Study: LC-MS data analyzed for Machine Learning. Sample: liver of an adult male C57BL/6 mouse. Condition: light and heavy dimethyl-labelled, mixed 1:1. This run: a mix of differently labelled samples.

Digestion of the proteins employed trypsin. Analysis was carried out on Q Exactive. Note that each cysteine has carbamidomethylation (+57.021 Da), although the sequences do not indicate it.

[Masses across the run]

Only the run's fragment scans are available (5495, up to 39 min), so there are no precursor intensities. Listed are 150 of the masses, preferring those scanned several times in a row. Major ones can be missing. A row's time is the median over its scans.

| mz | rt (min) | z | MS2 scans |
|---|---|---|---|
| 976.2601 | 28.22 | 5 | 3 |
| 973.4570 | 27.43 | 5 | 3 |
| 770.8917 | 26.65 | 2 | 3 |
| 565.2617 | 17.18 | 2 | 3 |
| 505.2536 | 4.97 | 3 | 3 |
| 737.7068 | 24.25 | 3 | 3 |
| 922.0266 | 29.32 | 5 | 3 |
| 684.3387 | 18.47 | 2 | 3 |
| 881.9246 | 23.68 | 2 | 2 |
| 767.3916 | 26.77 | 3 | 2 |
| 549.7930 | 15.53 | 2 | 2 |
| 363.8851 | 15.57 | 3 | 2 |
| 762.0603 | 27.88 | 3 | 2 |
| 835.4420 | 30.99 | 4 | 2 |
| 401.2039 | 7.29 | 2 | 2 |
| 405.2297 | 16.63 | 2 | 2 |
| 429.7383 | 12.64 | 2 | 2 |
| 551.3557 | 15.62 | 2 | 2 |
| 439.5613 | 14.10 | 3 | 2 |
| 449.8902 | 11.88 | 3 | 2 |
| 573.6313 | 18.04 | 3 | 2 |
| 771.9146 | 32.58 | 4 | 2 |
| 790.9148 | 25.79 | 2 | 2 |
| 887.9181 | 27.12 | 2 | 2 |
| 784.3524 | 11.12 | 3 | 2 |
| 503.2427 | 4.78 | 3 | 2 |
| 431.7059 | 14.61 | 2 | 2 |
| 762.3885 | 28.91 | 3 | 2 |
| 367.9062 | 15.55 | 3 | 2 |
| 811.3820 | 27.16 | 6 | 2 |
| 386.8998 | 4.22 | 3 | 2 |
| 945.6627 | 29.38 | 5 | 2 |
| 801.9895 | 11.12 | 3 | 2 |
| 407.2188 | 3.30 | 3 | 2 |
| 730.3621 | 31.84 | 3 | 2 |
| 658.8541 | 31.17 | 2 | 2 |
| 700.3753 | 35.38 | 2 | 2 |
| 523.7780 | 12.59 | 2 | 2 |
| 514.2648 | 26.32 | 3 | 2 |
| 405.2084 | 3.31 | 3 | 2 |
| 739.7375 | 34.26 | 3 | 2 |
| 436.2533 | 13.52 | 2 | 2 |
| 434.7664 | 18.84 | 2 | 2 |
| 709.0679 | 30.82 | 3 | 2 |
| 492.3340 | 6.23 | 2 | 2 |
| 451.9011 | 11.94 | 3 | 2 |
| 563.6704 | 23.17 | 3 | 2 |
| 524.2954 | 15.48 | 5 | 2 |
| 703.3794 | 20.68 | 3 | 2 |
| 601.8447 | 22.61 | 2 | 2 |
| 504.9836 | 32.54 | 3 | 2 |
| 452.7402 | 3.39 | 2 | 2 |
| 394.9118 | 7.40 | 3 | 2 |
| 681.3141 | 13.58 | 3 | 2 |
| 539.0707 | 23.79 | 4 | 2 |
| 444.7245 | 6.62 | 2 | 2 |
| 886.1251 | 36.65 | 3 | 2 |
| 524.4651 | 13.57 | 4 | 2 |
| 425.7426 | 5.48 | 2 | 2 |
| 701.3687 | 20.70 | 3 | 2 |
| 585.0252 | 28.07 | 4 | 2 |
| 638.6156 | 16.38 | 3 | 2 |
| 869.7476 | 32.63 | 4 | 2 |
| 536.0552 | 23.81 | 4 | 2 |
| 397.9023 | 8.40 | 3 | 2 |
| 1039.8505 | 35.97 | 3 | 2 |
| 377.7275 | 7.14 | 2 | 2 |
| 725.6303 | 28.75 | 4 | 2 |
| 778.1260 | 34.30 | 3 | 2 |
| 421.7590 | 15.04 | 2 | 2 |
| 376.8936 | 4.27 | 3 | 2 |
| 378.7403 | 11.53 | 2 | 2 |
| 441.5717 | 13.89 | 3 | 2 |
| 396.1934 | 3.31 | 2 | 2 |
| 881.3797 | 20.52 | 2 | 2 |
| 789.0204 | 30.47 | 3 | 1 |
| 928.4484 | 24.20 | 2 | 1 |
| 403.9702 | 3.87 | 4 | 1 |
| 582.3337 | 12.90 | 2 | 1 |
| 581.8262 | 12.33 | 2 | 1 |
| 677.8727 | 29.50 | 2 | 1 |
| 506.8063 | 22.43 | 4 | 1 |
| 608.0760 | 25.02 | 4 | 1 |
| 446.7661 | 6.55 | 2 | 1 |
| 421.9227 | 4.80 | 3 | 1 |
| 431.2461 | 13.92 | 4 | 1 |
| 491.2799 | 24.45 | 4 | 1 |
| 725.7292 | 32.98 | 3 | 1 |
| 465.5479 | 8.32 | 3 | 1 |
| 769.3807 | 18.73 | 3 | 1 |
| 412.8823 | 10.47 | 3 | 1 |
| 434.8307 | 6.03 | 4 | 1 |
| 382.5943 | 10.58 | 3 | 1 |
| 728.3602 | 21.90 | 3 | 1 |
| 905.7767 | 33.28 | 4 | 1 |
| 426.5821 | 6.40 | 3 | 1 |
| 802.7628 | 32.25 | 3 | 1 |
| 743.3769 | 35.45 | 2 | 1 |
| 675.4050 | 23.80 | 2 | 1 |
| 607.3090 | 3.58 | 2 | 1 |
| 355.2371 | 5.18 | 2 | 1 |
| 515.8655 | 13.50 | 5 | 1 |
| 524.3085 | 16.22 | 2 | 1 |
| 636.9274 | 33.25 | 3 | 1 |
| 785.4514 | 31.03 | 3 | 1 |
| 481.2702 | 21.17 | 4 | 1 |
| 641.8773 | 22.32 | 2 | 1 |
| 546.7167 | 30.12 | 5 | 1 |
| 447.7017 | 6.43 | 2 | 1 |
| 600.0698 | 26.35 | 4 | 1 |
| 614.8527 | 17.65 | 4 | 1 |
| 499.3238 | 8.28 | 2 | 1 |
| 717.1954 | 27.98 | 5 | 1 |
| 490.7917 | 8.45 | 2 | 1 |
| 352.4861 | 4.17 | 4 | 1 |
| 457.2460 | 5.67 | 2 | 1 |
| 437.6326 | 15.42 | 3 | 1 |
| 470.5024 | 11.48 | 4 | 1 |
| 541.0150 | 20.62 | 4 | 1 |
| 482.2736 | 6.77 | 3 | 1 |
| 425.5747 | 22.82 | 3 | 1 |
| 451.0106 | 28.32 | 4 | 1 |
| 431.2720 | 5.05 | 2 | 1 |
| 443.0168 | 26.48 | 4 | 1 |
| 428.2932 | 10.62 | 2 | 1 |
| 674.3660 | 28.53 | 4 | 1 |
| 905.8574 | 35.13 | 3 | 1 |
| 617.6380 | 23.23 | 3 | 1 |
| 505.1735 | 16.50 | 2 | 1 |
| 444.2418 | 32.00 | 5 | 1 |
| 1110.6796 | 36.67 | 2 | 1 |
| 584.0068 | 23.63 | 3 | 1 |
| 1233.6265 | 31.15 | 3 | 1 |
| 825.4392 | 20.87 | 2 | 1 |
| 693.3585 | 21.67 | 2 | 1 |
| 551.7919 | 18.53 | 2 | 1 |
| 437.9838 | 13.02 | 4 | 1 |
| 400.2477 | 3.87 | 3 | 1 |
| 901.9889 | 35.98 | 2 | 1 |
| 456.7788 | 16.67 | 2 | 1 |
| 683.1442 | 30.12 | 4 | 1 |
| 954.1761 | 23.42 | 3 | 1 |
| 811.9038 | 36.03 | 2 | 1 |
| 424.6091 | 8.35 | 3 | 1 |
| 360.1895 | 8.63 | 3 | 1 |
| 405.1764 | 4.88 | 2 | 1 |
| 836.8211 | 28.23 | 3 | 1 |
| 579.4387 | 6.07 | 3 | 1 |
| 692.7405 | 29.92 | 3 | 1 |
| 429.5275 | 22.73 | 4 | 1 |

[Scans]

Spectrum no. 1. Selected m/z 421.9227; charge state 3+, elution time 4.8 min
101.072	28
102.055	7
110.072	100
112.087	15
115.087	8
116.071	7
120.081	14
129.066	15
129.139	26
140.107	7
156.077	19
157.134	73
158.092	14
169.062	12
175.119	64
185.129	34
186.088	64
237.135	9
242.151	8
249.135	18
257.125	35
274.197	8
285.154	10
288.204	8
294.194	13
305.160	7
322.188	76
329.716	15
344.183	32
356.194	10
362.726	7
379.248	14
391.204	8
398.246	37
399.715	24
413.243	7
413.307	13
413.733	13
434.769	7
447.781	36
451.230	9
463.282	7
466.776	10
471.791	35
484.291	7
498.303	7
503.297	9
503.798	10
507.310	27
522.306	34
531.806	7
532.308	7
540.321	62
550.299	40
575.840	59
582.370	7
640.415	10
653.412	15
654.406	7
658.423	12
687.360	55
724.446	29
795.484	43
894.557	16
Peak identities: {"156.077": "y1 +H", "582.370": "y4 +NK(+28.03)K(+28.03)", "653.412": "y5 +A", "724.446": "y6 +A", "362.726": "y6++", "795.484": "y7 +A", "398.246": "y7++", "894.557": "y8 +V", "447.781": "y8++", "575.840": "y11++ +AGQ", "185.129": "b2 +IA", "242.151": "b3 +G", "540.321": "b6 +QVA", "294.194": "y2-H2O", "503.297": "y9-NH3++", "531.806": "y10-NH3++", "522.306": "b6-H2O", "157.134": "a2", "129.066": "internal AG", "158.092": "internal GQ-CO", "186.088": "internal GQ", "257.125": "internal AGQ", "285.154": "internal GQV", "356.194": "internal AGQV", "101.072": "Q immonium", "110.072": "H immonium", "503.798": "y9-NH3++ M+1", "532.308": "y10-NH3++ M+1"}
Top hit: IAGQVAAANK(+28.03)K(+28.03)H
Probability: 85%
Source protein: Small ribosomal subunit protein eS19 (Rps19, Q9CZX8)

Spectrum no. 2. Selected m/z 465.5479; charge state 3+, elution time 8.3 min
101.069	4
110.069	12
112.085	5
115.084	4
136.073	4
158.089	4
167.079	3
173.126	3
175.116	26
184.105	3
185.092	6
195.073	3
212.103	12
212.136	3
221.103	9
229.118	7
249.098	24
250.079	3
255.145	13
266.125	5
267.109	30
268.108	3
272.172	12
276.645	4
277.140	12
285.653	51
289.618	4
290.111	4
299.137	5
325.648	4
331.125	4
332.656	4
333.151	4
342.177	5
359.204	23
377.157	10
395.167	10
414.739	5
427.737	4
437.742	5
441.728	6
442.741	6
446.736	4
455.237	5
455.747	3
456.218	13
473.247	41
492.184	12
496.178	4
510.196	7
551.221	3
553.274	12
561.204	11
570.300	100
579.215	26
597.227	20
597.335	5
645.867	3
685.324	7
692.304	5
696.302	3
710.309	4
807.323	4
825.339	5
Peak identities: {"272.172": "y2 +PR", "359.204": "y3 +S", "473.247": "y4 +N", "570.300": "y5 +P", "285.653": "y5++", "685.324": "y6 +D", "267.109": "b2 +EH", "395.167": "b3 +Q", "510.196": "b4 +D", "597.227": "b5 +S", "710.309": "b6 +L", "825.339": "b7 +D", "255.145": "y2-NH3", "342.177": "y3-NH3", "455.237": "y4-H2O", "456.218": "y4-NH3", "553.274": "y5-NH3", "276.645": "y5-H2O++", "277.140": "y5-NH3++", "249.098": "b2-H2O", "377.157": "b3-H2O", "492.184": "b4-H2O", "579.215": "b5-H2O", "290.111": "b5-H2O++", "692.304": "b6-H2O", "807.323": "b7-H2O", "185.092": "internal SP", "212.103": "internal PN", "229.118": "internal LD", "266.125": "internal HQ", "299.137": "internal PNS", "331.125": "internal QDS", "110.069": "H immonium"}
Top hit: EHQDSLDPNSPR
Probability: 99%
Source protein: Cytochrome P450 2F2 (Cyp2f2, P33267)

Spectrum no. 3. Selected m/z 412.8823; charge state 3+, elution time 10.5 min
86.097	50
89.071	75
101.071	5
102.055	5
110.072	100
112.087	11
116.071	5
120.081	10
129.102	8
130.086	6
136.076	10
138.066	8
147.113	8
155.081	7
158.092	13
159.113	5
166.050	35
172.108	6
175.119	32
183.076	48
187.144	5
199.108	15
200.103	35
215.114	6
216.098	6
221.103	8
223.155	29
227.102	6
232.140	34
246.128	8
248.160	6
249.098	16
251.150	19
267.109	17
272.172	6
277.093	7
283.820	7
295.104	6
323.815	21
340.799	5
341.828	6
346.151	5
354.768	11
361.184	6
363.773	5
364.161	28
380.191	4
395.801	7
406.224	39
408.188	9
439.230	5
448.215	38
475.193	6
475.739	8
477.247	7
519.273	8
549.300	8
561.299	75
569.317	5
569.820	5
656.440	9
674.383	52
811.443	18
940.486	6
Peak identities: {"175.119": "y1 +R", "232.140": "y2 +G", "361.184": "y3 +E", "448.215": "y4 +S", "561.299": "y5 +I", "674.383": "y6 +I", "811.443": "y7 +H", "406.224": "y7++", "940.486": "y8 +E", "519.273": "y9++ +P", "200.103": "b2 +AQ", "158.092": "y1-NH3", "215.114": "y2-NH3", "216.098": "y4-NH3++", "183.076": "b2-NH3", "408.188": "b4-H2O", "172.108": "a2", "199.108": "internal PE-CO", "223.155": "internal HI-CO", "227.102": "internal PE", "249.098": "internal EH-H2O", "251.150": "internal HI", "267.109": "internal EH", "346.151": "internal PEH-H2O", "364.161": "internal PEH", "380.191": "internal EHI", "477.247": "internal PEHI", "86.097": "L/I immonium", "101.071": "Q immonium", "102.055": "E immonium", "110.072": "H immonium", "112.087": "R-NH3 immonium"}
Top hit: AQPEHIISEGR
Probability: 99%
Source protein: 3-mercaptopyruvate sulfurtransferase (Mpst, Q99J99)

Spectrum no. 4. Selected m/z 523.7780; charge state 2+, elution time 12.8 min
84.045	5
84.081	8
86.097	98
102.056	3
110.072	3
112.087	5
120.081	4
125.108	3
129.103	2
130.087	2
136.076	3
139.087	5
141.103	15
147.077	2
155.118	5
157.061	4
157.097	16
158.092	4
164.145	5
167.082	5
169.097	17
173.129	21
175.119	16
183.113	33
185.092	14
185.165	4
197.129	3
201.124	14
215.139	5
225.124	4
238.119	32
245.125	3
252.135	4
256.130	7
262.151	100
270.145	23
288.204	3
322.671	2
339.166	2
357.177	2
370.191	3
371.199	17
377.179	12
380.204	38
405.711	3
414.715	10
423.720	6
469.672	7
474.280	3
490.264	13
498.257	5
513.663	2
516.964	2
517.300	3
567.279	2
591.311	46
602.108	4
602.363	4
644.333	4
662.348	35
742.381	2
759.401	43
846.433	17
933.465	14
Peak identities: {"175.119": "y1 +R", "262.151": "y2 +S", "377.179": "y3 +N(+0.98)", "490.264": "y4 +L", "591.311": "y5 +T", "662.348": "y6 +A", "759.401": "y7 +P", "380.204": "y7++", "846.433": "y8 +S", "423.720": "y8++", "933.465": "y9 +S", "201.124": "b2 +LS", "158.092": "y1-NH3", "245.125": "y2-NH3", "644.333": "y6-H2O", "322.671": "y6-H2O++", "742.381": "y7-NH3", "371.199": "y7-H2O++", "414.715": "y8-H2O++", "183.113": "b2-H2O", "270.145": "b3-H2O", "173.129": "a2", "141.103": "internal PA-CO", "157.097": "internal SP-CO", "167.082": "internal SP-H2O", "169.097": "internal PA", "185.092": "internal SP", "197.129": "internal TL-H2O", "215.139": "internal TL", "238.119": "internal SPA-H2O", "256.130": "internal SPA", "357.177": "internal SPAT", "498.257": "internal PATLN(+0.98)", "86.097": "L/I immonium", "112.087": "R-NH3 immonium"}
Top hit: LSSPATLN(+0.98)SR
Probability: 99%
Source protein: Trypsin (P00761, Sus scrofa), a common contaminant

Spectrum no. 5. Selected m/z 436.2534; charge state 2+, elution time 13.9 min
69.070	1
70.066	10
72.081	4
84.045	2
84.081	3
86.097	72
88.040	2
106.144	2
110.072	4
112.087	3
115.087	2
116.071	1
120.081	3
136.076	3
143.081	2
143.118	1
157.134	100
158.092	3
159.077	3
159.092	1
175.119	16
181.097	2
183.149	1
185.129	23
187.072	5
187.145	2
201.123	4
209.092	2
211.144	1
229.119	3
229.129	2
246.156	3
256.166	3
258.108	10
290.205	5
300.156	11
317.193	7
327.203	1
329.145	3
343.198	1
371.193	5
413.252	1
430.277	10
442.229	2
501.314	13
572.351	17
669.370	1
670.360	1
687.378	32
Peak identities: {"175.119": "y1 +R", "246.156": "y2 +A", "317.193": "y3 +A", "430.277": "y4 +L", "501.314": "y5 +A", "572.351": "y6 +A", "687.378": "y7 +D", "185.129": "b2 +AI", "300.156": "b3 +D", "371.193": "b4 +A", "442.229": "b5 +A", "158.092": "y1-NH3", "229.129": "y2-NH3", "413.252": "y4-NH3", "669.370": "y7-H2O", "157.134": "a2", "343.198": "a4", "115.087": "internal AA-CO", "143.081": "internal AA", "159.077": "internal DA-CO", "187.072": "internal DA", "201.123": "internal ID-CO", "229.119": "internal ID", "256.166": "internal AAL", "258.108": "internal DAA", "327.203": "internal AALA", "86.097": "L/I immonium", "88.040": "D immonium", "112.087": "R-NH3 immonium"}
Top hit: AIDAALAAR
Probability: 99%
Source protein: Delta-1-pyrroline-5-carboxylate dehydrogenase, mitochondrial (Aldh4a1, Q8CHT0)

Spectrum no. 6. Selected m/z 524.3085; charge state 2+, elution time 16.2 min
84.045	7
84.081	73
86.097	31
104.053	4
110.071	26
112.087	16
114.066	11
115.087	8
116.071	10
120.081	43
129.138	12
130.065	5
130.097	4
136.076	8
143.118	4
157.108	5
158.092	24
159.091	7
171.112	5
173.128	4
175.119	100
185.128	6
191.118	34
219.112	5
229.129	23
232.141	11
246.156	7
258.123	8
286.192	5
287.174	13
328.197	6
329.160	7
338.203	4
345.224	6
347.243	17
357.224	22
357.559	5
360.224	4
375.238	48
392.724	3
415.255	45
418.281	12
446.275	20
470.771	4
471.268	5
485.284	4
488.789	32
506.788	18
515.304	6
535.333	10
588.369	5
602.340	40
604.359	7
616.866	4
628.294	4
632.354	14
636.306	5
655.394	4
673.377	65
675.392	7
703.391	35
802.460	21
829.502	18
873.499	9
Peak identities: {"175.119": "y1 +R", "246.156": "y2 +A", "345.224": "y3 +V", "602.340": "y5 +WA", "673.377": "y6 +A", "829.502": "y7 +K(+28.03)", "415.255": "y7++", "488.789": "y8++ +F", "219.112": "b2 +AF", "375.238": "b3 +K(+28.03)", "446.275": "b4 +A", "632.354": "b5 +W", "703.391": "b6 +A", "802.460": "b7 +V", "873.499": "b8 +A", "157.108": "y1-H2O", "158.092": "y1-NH3", "229.129": "y2-NH3", "328.197": "y3-NH3", "357.224": "b3-H2O", "392.724": "b7-H2O++", "191.118": "a2", "347.243": "a3", "418.281": "a4", "604.359": "a5", "675.392": "a6", "515.304": "precursor-H2O++", "143.118": "internal AV-CO", "171.112": "internal AV", "258.123": "internal AW", "329.160": "internal AWA", "485.284": "internal K(+28.03)AWA", "112.087": "R-NH3 immonium", "120.081": "F immonium", "159.091": "W immonium"}
Top hit: AFK(+28.03)AWAVAR
Probability: 90%
Source protein: Albumin (Alb, P07724)

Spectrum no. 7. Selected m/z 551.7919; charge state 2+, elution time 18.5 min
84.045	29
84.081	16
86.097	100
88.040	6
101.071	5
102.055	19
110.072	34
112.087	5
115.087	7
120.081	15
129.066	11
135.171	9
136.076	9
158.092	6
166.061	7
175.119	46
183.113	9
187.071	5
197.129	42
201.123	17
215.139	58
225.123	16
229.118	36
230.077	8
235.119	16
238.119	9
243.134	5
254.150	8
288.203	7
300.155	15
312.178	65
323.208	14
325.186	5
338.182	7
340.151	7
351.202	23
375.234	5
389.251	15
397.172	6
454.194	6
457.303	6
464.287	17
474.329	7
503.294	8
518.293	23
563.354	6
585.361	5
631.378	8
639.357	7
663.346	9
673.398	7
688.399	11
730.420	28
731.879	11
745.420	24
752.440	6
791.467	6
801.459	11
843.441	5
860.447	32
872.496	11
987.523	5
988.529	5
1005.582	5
Peak identities: {"175.119": "y1 +R", "288.203": "y2 +L", "389.251": "y3 +T", "518.293": "y4 +E", "631.378": "y5 +L", "688.399": "y6 +G", "745.420": "y7 +G", "860.447": "y8 +D", "243.134": "b2 +EI", "158.092": "y1-NH3", "225.123": "b2-H2O", "340.151": "b3-H2O", "397.172": "b4-H2O", "454.194": "b5-H2O", "102.055": "a1", "215.139": "a2", "230.077": "internal DGG", "300.155": "internal GLE", "84.045": "E-H2O immonium", "86.097": "L/I immonium", "88.040": "D immonium", "112.087": "R-NH3 immonium"}
Top hit: EIDGGLETLR
Probability: 99%
Source protein: Electron transfer flavoprotein subunit beta (Etfb, Q9DCW4)

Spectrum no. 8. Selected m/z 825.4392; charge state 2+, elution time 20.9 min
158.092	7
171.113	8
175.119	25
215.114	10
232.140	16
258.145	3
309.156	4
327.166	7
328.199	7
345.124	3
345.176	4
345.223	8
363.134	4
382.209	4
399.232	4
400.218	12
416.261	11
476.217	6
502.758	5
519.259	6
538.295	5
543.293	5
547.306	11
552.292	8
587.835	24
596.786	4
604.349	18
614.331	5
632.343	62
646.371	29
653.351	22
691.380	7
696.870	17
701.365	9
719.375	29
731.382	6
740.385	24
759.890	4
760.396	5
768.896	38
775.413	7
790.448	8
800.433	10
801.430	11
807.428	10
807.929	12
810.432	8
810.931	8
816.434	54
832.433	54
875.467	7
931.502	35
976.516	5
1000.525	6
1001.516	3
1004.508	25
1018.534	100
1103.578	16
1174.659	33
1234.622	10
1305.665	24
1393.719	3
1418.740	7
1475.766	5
Peak identities: {"175.119": "y1 +R", "232.140": "y2 +G", "345.223": "y3 +I", "416.261": "y4 +A", "547.306": "y5 +M", "646.371": "y6 +V", "775.413": "y7 +E", "832.433": "y8 +G", "931.502": "y9 +V", "1018.534": "y10 +S", "1174.659": "y11 +K(+28.03)", "587.835": "y11++", "653.351": "y12++ +M", "696.870": "y13++ +S", "740.385": "y14++ +S", "768.896": "y15++ +G", "171.113": "b2 +IG", "258.145": "b3 +S", "345.176": "b4 +S", "476.217": "b5 +M", "632.343": "b6 +K(+28.03)", "719.375": "b7 +S", "875.467": "b9 +VG", "1004.508": "b10 +E", "502.758": "b10++", "1103.578": "b11 +V", "552.292": "b11++", "1234.622": "b12 +M", "1305.665": "b13 +A", "1418.740": "b14 +I", "1475.766": "b15 +G", "158.092": "y1-NH3", "215.114": "y2-NH3", "328.199": "y3-NH3", "399.232": "y4-NH3", "1000.525": "y10-H2O", "1001.516": "y10-NH3", "731.382": "y14-H2O++", "759.890": "y15-H2O++", "327.166": "b4-H2O", "614.331": "b6-H2O", "701.365": "b7-H2O", "800.433": "b8-H2O", "604.349": "a6", "691.380": "a7", "976.516": "a10", "816.434": "precursor-H2O++", "363.134": "internal GSSM", "760.396": "y15-H2O++ M+1", "801.430": "b8-H2O M+1"}
Top hit: IGSSMK(+28.03)SVGEVMAIGR
Probability: 90%
Source protein: Carbamoyl-phosphate synthase [ammonia], mitochondrial (Cps1, Q8C196)

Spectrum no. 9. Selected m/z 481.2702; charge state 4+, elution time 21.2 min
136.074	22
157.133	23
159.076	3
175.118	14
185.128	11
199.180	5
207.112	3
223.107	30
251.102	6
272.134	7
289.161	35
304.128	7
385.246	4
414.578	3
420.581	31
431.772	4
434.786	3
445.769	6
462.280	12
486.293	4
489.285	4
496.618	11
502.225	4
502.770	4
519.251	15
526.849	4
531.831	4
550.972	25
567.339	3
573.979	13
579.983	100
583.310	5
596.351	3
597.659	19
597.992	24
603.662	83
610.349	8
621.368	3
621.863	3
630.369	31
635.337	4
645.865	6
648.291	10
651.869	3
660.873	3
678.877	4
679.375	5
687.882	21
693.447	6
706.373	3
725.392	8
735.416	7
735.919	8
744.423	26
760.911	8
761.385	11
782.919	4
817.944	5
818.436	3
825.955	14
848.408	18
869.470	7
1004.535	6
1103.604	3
Peak identities: {"175.118": "y1 +R", "289.161": "y2 +N", "519.251": "y4 +TE", "648.291": "y5 +E", "848.408": "y7 +SL", "1004.535": "y8 +K(+28.03)", "502.770": "y8++", "1103.604": "y9 +V", "630.369": "y10++ +K(+28.03)", "420.581": "y10+++", "687.882": "y11++ +D", "744.423": "y12++ +L", "496.618": "y12+++", "825.955": "y13++ +Y", "550.972": "y13+++", "869.470": "y14++ +S", "579.983": "y14+++", "603.662": "y15+++ +A", "185.128": "b2 +LA", "272.134": "y2-NH3", "502.225": "y4-NH3", "621.368": "y10-H2O++", "678.877": "y11-H2O++", "679.375": "y11-NH3++", "735.416": "y12-H2O++", "157.133": "a2", "159.076": "internal AS", "223.107": "internal SY-CO", "251.102": "internal SY", "385.246": "internal LDK(+28.03)", "486.293": "internal K(+28.03)SLE", "136.074": "Y immonium", "735.919": "y12-H2O++ M+1"}
Top hit: LASYLDK(+28.03)VK(+28.03)SLETENR
Probability: 90%
Source protein: Keratin, type I cytoskeletal 18 (Krt18, P05784) (or a close relative)

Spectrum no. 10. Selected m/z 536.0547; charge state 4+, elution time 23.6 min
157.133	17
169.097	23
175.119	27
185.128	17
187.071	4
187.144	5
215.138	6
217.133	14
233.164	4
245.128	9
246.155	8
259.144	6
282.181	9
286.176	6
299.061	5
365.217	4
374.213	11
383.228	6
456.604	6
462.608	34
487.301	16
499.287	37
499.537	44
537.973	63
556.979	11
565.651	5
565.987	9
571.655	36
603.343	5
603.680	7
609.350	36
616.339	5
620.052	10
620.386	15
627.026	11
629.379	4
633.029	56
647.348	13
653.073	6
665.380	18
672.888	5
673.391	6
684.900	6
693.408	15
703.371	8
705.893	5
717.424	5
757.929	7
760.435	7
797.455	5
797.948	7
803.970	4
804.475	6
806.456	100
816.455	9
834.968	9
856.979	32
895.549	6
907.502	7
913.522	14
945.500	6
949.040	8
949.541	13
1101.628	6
Peak identities: {"175.119": "y1 +R", "374.213": "y3 +AQ", "487.301": "y4 +I", "616.339": "y5 +E", "703.371": "y6 +S", "816.455": "y7 +L", "945.500": "y8 +E", "1101.628": "y9 +K(+28.03)", "629.379": "y10++ +K(+28.03)", "693.408": "y11++ +Q", "462.608": "y11+++", "757.929": "y12++ +E", "806.456": "y13++ +P", "537.973": "y13+++", "856.979": "y14++ +T", "571.655": "y14+++", "913.522": "y15++ +L", "609.350": "y15+++", "949.040": "y16++ +A", "633.029": "y16+++", "665.380": "y17+++ +P", "499.287": "y17++++", "245.128": "b2 +FP", "684.900": "y11-NH3++", "797.455": "y13-H2O++", "797.948": "y13-NH3++", "217.133": "a2", "157.133": "internal AL-CO", "169.097": "internal PA", "185.128": "internal AL", "187.144": "internal LT-CO", "215.138": "internal LT", "282.181": "internal PAL", "286.176": "internal K(+28.03)E", "383.228": "internal PALT", "499.537": "y17++++ M+1", "949.541": "y16++ M+1"}
Top hit: FPALTPEQK(+28.03)K(+28.03)ELSEIAQR
Probability: 90%
Source protein: Fructose-bisphosphate aldolase B (Aldob, Q91Y97)

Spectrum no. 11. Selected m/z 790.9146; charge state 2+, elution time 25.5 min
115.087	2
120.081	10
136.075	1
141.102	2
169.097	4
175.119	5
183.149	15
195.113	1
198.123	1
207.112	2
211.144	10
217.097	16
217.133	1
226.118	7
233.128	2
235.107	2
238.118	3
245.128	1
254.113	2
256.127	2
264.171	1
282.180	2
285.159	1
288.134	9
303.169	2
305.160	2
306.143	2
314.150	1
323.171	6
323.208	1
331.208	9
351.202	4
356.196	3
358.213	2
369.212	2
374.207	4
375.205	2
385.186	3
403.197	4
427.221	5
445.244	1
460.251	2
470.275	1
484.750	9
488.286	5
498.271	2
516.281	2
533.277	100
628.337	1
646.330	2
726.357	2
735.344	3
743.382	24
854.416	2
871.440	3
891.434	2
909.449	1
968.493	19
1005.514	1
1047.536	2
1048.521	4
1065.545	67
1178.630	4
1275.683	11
Peak identities: {"175.119": "y1 +R", "331.208": "y3 +GV", "460.251": "y4 +E", "646.330": "y5 +W", "743.382": "y6 +P", "871.440": "y7 +Q", "968.493": "y8 +P", "484.750": "y8++", "1065.545": "y9 +P", "533.277": "y9++", "1178.630": "y10 +L", "1275.683": "y11 +P", "235.107": "b2 +FS", "306.143": "b3 +A", "403.197": "b4 +P", "516.281": "b5 +L", "726.357": "y6-NH3", "854.416": "y7-NH3", "427.221": "y7-H2O++", "1047.536": "y9-H2O", "1048.521": "y9-NH3", "217.097": "b2-H2O", "288.134": "b3-H2O", "385.186": "b4-H2O", "498.271": "b5-H2O", "207.112": "a2", "375.205": "a4", "488.286": "a5", "141.102": "internal AP-CO", "169.097": "internal AP", "183.149": "internal PL-CO", "195.113": "internal PP", "198.123": "internal PQ-CO", "211.144": "internal PL", "226.118": "internal PQ", "238.118": "internal SAP-H2O", "256.127": "internal SAP", "282.180": "internal APL", "323.171": "internal PPQ", "369.212": "internal SAPL", "735.344": "internal PPQPWE", "120.081": "F immonium"}
Top hit: FSAPLPPQPWEGVR
Probability: 99%
Source protein: Carboxylesterase 3A (Ces3a, Q63880) (or a close relative)

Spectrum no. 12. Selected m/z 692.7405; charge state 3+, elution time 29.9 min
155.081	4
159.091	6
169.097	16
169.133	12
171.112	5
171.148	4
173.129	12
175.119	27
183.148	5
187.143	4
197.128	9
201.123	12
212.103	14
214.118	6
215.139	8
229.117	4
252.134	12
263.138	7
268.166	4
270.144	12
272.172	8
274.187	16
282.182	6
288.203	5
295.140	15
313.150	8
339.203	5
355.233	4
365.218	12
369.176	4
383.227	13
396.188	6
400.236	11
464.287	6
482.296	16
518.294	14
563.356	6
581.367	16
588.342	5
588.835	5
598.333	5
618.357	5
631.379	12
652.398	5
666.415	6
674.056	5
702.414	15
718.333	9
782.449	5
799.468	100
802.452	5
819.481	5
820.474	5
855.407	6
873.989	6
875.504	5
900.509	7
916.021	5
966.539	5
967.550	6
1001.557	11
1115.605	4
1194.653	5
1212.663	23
Peak identities: {"175.119": "y1 +R", "518.294": "y4 +TIE", "631.379": "y5 +L", "702.414": "y6 +A", "799.468": "y7 +P", "400.236": "y7++", "900.509": "y8 +T", "1001.557": "y9 +T", "1115.605": "y10 +N", "1212.663": "y11 +P", "171.112": "b2 +LG", "666.415": "b7", "782.449": "y7-NH3", "1194.653": "y11-H2O", "252.134": "internal PAT-H2O", "268.166": "internal GIP", "270.144": "internal PAT", "282.182": "internal IPA", "295.140": "internal PNT-H2O", "313.150": "internal PNT", "339.203": "internal GIPA", "383.227": "internal IPAT", "482.296": "internal PATIV", "581.367": "internal PATIVV"}
Top hit: LGIPATIVVPNTTPALTIER
Probability: 98%
Source protein: L-serine dehydratase/L-threonine deaminase (Sds, Q8VBT2)

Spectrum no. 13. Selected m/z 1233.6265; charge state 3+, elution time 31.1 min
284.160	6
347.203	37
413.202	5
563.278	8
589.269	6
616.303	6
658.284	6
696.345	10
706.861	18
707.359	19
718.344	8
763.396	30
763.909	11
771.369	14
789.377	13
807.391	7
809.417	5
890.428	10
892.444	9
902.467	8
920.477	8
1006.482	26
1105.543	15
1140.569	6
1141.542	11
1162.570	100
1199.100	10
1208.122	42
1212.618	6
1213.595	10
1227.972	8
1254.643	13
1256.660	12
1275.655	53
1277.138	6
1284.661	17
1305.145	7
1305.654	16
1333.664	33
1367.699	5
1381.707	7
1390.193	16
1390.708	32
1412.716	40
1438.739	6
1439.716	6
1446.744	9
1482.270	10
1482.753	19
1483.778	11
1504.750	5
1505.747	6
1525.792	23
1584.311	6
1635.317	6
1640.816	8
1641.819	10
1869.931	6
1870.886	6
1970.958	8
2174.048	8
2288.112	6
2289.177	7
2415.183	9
Peak identities: {"347.203": "y3 +TAR", "563.278": "y5 +TD", "763.396": "y7 +SL", "892.444": "y8 +E", "1006.482": "y9 +N", "1105.543": "y10 +V", "1162.570": "y11 +G", "1275.655": "y12 +L", "1412.716": "y13 +H", "706.861": "y13++", "1525.792": "y14 +I", "1640.816": "y15 +D", "1869.931": "y17 +TQ", "1970.958": "y18 +T", "2415.183": "y22", "1208.122": "y22++", "1305.145": "y24++ +GH", "1333.664": "y25++ +G", "1390.193": "y26++ +L", "1446.744": "y27++ +L", "1482.270": "y28++ +A", "1584.311": "y30++ +GF", "807.391": "b8", "920.477": "b9 +L", "1284.661": "b13", "1381.707": "b14 +P", "2174.048": "b21", "1212.618": "b23++ +IH", "1199.100": "y22-H2O++", "284.160": "b3-H2O", "413.202": "b4-H2O", "718.344": "b7-H2O", "789.377": "b8-H2O", "902.467": "b9-H2O", "1256.660": "a13", "1227.972": "precursor-NH3+++", "707.359": "y13++ M+1", "1305.654": "y24++ M+1", "1641.819": "y15 M+1"}
Top hit: LSTETGFALLGGHPSFLTTQDIHLGVNESLTDTAR
Probability: 99%
Source protein: Ornithine transcarbamylase, mitochondrial (Otc, P11725)

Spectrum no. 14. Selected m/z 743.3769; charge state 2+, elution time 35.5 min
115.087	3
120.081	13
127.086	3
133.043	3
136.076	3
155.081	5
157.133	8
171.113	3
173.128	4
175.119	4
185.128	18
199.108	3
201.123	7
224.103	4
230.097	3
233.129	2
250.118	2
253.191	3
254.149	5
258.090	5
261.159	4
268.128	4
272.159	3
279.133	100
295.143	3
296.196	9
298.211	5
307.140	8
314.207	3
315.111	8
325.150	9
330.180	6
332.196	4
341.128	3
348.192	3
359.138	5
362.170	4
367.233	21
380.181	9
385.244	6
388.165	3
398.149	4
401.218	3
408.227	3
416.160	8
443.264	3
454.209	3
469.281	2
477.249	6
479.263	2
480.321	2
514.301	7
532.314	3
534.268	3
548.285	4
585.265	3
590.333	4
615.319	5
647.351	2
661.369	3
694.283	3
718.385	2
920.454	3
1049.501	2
Peak identities: {"279.133": "y2 +PY", "380.181": "y3 +T", "694.283": "y6 +GPC", "185.128": "b2 +LA", "298.211": "b3 +L", "385.244": "b4 +S", "362.170": "y3-H2O", "367.233": "b4-H2O", "480.321": "b5-H2O", "157.133": "a2", "127.086": "internal GP-CO", "155.081": "internal GP", "171.113": "internal TP-CO", "173.128": "internal LS-CO", "199.108": "internal TP", "201.123": "internal LS", "230.097": "internal PC-CO", "254.149": "internal ALS-H2O", "258.090": "internal PC", "261.159": "internal IF", "272.159": "internal ALS", "295.143": "internal FF", "296.196": "internal LSI-H2O", "314.207": "internal LSI", "315.111": "internal GPC", "330.180": "internal SIF-H2O", "341.128": "internal PCT-H2O", "348.192": "internal SIF", "359.138": "internal PCT", "408.227": "internal IFF", "416.160": "internal GPCT", "120.081": "F immonium", "133.043": "C(cam) immonium", "136.076": "Y immonium"}
Top hit: LALSIFFGPCTPY
Probability: 99%
Source protein: Flavin-containing monooxygenase 1 (Fmo1, P50285)

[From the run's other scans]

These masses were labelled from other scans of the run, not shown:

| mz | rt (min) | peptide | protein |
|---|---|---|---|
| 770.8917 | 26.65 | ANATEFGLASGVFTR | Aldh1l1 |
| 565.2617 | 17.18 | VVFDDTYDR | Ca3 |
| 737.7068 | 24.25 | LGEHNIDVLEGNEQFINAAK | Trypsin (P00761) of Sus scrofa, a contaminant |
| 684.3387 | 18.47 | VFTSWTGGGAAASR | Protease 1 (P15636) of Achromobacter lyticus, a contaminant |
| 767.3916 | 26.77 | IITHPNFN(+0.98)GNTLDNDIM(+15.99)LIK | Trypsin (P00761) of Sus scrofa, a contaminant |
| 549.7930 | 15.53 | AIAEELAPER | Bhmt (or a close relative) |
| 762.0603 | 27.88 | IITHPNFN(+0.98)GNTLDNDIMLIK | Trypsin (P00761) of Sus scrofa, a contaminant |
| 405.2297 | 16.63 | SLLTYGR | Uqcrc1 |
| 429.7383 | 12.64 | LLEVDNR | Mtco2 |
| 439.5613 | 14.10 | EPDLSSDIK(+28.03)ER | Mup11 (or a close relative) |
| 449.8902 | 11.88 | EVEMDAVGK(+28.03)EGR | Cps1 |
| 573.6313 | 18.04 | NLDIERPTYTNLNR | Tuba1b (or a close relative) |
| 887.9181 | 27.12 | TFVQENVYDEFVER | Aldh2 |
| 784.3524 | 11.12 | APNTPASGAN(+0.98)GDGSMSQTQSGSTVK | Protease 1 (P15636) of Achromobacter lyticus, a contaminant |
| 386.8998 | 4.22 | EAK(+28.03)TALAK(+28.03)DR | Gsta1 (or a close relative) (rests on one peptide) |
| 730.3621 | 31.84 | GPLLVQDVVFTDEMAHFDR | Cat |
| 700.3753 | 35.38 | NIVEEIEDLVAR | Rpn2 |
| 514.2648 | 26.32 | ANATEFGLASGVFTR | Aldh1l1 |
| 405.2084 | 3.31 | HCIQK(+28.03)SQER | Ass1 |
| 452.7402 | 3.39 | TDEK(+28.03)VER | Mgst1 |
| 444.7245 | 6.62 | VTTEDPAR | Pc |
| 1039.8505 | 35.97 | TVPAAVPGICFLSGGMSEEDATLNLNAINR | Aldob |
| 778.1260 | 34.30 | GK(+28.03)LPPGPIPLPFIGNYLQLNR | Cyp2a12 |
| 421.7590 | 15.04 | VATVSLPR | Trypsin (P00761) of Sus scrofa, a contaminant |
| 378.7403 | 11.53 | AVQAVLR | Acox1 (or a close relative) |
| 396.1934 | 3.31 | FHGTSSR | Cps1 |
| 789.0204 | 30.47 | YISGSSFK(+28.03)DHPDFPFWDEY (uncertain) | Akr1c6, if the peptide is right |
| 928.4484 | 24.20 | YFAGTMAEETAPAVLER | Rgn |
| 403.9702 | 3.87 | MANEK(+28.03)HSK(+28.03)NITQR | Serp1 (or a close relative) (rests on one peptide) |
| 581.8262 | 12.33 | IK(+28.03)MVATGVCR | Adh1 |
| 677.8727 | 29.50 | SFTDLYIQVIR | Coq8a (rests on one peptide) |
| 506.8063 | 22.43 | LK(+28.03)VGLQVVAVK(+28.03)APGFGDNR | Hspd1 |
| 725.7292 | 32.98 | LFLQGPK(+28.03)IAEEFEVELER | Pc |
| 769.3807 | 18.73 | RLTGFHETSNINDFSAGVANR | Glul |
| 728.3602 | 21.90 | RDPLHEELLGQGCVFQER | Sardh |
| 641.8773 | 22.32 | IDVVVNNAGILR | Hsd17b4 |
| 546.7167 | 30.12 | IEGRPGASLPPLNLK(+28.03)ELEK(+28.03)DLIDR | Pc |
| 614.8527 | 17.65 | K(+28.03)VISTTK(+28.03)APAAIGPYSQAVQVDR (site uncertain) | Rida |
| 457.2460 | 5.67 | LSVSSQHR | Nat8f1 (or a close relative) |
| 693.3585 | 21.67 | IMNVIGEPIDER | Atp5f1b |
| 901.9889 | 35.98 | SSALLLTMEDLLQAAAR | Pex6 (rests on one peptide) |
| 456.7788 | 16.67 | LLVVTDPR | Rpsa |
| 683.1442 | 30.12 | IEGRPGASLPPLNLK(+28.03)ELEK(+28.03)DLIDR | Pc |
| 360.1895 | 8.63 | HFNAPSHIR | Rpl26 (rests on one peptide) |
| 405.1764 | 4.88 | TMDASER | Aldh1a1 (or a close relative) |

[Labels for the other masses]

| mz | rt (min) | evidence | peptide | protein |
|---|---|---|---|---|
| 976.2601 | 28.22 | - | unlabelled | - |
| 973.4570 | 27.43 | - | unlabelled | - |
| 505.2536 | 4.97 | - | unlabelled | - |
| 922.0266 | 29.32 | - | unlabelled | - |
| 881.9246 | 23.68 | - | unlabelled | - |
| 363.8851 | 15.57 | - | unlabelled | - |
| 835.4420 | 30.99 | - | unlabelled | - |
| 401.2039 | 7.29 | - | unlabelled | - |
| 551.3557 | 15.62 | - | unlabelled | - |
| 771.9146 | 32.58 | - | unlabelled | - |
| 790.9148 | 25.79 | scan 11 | FSAPLPPQPWEGVR | Ces3a (or a close relative) |
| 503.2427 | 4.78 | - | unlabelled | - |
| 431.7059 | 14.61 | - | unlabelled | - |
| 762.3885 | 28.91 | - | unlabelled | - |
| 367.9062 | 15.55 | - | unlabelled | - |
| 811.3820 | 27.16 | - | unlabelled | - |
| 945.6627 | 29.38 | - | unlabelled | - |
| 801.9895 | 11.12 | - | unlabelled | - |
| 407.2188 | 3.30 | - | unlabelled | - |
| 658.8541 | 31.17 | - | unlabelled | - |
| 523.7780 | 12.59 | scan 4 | LSSPATLN(+0.98)SR | Trypsin (P00761) of Sus scrofa, a contaminant |
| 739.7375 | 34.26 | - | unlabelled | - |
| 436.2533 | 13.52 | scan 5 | AIDAALAAR | Aldh4a1 |
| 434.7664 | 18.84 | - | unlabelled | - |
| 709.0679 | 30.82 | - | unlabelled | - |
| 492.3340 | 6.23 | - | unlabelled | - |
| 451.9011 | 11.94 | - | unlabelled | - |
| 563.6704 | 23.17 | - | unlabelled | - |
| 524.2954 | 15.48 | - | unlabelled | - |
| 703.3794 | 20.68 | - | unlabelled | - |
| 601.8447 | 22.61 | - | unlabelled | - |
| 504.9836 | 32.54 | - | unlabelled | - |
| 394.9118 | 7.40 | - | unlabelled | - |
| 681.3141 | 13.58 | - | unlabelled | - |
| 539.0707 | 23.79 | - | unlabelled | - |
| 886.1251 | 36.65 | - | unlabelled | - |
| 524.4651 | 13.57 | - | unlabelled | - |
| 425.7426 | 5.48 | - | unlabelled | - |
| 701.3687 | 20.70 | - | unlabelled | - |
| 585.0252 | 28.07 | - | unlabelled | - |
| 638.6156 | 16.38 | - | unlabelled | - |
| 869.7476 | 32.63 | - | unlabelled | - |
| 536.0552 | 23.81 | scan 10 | FPALTPEQK(+28.03)K(+28.03)ELSEIAQR | Aldob |
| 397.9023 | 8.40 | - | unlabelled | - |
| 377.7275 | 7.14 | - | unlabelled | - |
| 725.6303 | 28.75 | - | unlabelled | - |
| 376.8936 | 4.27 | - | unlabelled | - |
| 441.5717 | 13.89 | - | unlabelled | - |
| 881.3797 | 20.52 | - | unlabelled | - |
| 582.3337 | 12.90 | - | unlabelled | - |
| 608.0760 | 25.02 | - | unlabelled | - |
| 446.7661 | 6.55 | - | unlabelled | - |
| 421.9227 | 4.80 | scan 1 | IAGQVAAANK(+28.03)K(+28.03)H | Rps19 |
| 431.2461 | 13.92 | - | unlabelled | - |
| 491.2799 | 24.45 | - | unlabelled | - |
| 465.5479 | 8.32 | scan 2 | EHQDSLDPNSPR | Cyp2f2 |
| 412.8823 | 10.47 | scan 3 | AQPEHIISEGR | Mpst |
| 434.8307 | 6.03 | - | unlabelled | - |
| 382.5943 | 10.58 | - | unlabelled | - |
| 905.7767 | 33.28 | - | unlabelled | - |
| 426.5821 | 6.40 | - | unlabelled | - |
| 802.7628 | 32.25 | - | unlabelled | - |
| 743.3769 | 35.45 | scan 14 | LALSIFFGPCTPY | Fmo1 |
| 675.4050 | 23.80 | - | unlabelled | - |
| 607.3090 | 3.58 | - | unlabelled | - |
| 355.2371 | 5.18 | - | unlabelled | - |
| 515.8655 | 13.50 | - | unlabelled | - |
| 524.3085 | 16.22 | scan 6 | AFK(+28.03)AWAVAR | Alb |
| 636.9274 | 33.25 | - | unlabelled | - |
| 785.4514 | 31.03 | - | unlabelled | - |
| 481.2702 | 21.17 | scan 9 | LASYLDK(+28.03)VK(+28.03)SLETENR | Krt18 (or a close relative) |
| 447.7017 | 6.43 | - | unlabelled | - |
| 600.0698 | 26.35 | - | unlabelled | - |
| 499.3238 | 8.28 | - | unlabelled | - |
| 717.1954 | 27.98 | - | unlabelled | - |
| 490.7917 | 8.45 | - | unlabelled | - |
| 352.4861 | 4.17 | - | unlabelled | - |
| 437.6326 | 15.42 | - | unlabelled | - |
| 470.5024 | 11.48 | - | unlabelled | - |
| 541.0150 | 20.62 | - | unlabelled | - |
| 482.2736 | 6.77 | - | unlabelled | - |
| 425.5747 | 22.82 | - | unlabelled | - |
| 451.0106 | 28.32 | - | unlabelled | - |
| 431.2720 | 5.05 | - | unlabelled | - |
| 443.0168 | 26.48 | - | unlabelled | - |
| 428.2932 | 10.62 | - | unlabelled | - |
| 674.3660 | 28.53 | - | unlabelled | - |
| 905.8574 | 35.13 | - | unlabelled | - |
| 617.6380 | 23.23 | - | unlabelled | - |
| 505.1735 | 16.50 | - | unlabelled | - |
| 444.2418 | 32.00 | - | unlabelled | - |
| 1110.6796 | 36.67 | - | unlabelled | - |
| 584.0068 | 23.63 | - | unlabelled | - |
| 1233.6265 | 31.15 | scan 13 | LSTETGFALLGGHPSFLTTQDIHLGVNESLTDTAR | Otc |
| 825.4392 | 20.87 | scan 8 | IGSSMK(+28.03)SVGEVMAIGR | Cps1 |
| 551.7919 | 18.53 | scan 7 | EIDGGLETLR | Etfb |
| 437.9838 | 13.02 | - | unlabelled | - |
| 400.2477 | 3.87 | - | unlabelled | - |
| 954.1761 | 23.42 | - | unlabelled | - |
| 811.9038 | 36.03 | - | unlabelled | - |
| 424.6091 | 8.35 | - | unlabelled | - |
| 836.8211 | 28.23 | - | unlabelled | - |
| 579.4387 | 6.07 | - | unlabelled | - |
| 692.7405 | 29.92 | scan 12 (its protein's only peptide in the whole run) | LGIPATIVVPNTTPALTIER | Sds (rests on one peptide) |
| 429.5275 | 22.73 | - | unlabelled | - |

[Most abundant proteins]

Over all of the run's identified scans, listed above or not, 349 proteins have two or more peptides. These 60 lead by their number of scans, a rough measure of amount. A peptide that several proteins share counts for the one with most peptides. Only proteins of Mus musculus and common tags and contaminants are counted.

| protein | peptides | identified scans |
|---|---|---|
| Carbamoyl-phosphate synthase [ammonia], mitochondrial (Cps1, Q8C196) | 33 | 51 |
| Fatty acid synthase (Fasn, P19096) | 37 | 45 |
| Beta-galactosidase (lacZ, P00722, Escherichia coli) | 24 | 28 |
| Pyruvate carboxylase, mitochondrial (Pc, Q05920) | 22 | 26 |
| Protease 1 (P15636, Achromobacter lyticus), a common contaminant | 10 | 25 |
| Catalase (Cat, P24270) | 17 | 24 |
| Trypsin (P00761, Sus scrofa), a common contaminant | 8 | 24 |
| Argininosuccinate synthase (Ass1, P16460) | 14 | 23 |
| Betaine--homocysteine S-methyltransferase 1 (Bhmt, O35490) | 14 | 23 |
| Keratin, type II cytoskeletal 8 (Krt8, P11679) | 15 | 21 |
| Sarcosine dehydrogenase, mitochondrial (Sardh, Q99LB7) | 14 | 18 |
| Cytosolic 10-formyltetrahydrofolate dehydrogenase (Aldh1l1, Q8R0Y6) | 14 | 17 |
| Keratin, type I cytoskeletal 18 (Krt18, P05784) | 14 | 17 |
| Glycogen phosphorylase, liver form (Pygl, Q9ET01) | 13 | 16 |
| Selenium-binding protein 2 (Selenbp2, Q63836) | 11 | 16 |
| ATP synthase F(1) complex subunit alpha, mitochondrial (Atp5f1a, Q03265) | 11 | 16 |
| ATP synthase F(1) complex catalytic subunit beta, mitochondrial (Atp5f1b, P56480) | 10 | 16 |
| ATP-citrate synthase (Acly, Q91V92) | 13 | 15 |
| Argininosuccinate lyase (Asl, Q91YI0) | 12 | 15 |
| Fructose-bisphosphate aldolase B (Aldob, Q91Y97) | 9 | 15 |
| Albumin (Alb, P07724) | 9 | 15 |
| Succinate dehydrogenase [ubiquinone] flavoprotein subunit, mitochondrial (Sdha, Q8K2B3) | 12 | 14 |
| Urocanate hydratase (Uroc1, Q8VC12) | 11 | 14 |
| Glutamine synthetase (Glul, P15105) | 11 | 14 |
| Ketohexokinase (Khk, P97328) | 9 | 14 |
| Actin, cytoplasmic 2 (Actg1, P63260) (or a close relative) | 8 | 14 |
| Pyruvate kinase PKLR (Pklr, P53657) | 13 | 13 |
| Cytochrome P450 2F2 (Cyp2f2, P33267) | 12 | 13 |
| Long-chain-fatty-acid--CoA ligase 1 (Acsl1, P41216) | 10 | 13 |
| Glycine N-methyltransferase (Gnmt, Q9QXF8) | 9 | 13 |
| Dimethylglycine dehydrogenase, mitochondrial (Dmgdh, Q9DBT9) | 11 | 12 |
| Phenylalanine-4-hydroxylase (Pah, P16331) | 10 | 12 |
| Hydroxymethylglutaryl-CoA synthase, mitochondrial (Hmgcs2, P54869) | 8 | 12 |
| Bifunctional epoxide hydrolase 2 (Ephx2, P34914) | 8 | 12 |
| Flavin-containing monooxygenase 5 (Fmo5, P97872) | 10 | 11 |
| Glutamate dehydrogenase 1, mitochondrial (Glud1, P26443) | 9 | 11 |
| Cytochrome b-c1 complex subunit 1, mitochondrial (Uqcrc1, Q9CZ13) | 9 | 11 |
| Formimidoyltransferase-cyclodeaminase (Ftcd, Q91XD4) | 10 | 10 |
| Aspartate aminotransferase, mitochondrial (Got2, P05202) | 8 | 10 |
| 3-hydroxyanthranilate 3,4-dioxygenase (Haao, Q78JT3) | 7 | 10 |
| Estradiol 17 beta-dehydrogenase 5 (Akr1c6, P70694) | 7 | 10 |
| Fumarylacetoacetase (Fah, P35505) | 7 | 10 |
| Medium-chain acyl-CoA ligase ACSF2, mitochondrial (Acsf2, Q8VCW8) | 9 | 9 |
| Peroxisomal multifunctional enzyme type 2 (Hsd17b4, P51660) | 9 | 9 |
| 3-ketoacyl-CoA thiolase, mitochondrial (Acaa2, Q8BWT1) | 8 | 9 |
| Alpha-aminoadipic semialdehyde dehydrogenase (Aldh7a1, Q9DBF1) | 8 | 9 |
| Electron transfer flavoprotein-ubiquinone oxidoreductase, mitochondrial (Etfdh, Q921G7) | 7 | 9 |
| Major urinary protein 11 (Mup11, P04938) (or a close relative) | 6 | 9 |
| Cytoplasmic aconitate hydratase (Aco1, P28271) | 6 | 9 |
| S-adenosylmethionine synthase isoform type-1 (Mat1a, Q91X83) | 6 | 9 |
| Cysteine sulfinic acid decarboxylase (Csad, Q9DBE0) | 8 | 8 |
| Prohibitin-2 (Phb2, O35129) | 8 | 8 |
| Acyl-coenzyme A synthetase ACSM1, mitochondrial (Acsm1, Q91VA0) | 8 | 8 |
| Peroxisomal bifunctional enzyme (Ehhadh, Q9DBM2) | 8 | 8 |
| Histidine ammonia-lyase (Hal, P35492) | 8 | 8 |
| Apoptosis-inducing factor 1, mitochondrial (Aifm1, Q9Z0X1) | 7 | 8 |
| Heat shock cognate 71 kDa protein (Hspa8, P63017) | 7 | 8 |
| Transitional endoplasmic reticulum ATPase (Vcp, Q01853) | 7 | 8 |
| Serotransferrin (Tf, Q921I1) | 7 | 8 |
| Cytochrome P450 2D26 (Cyp2d26, Q8CIM7) | 7 | 8 |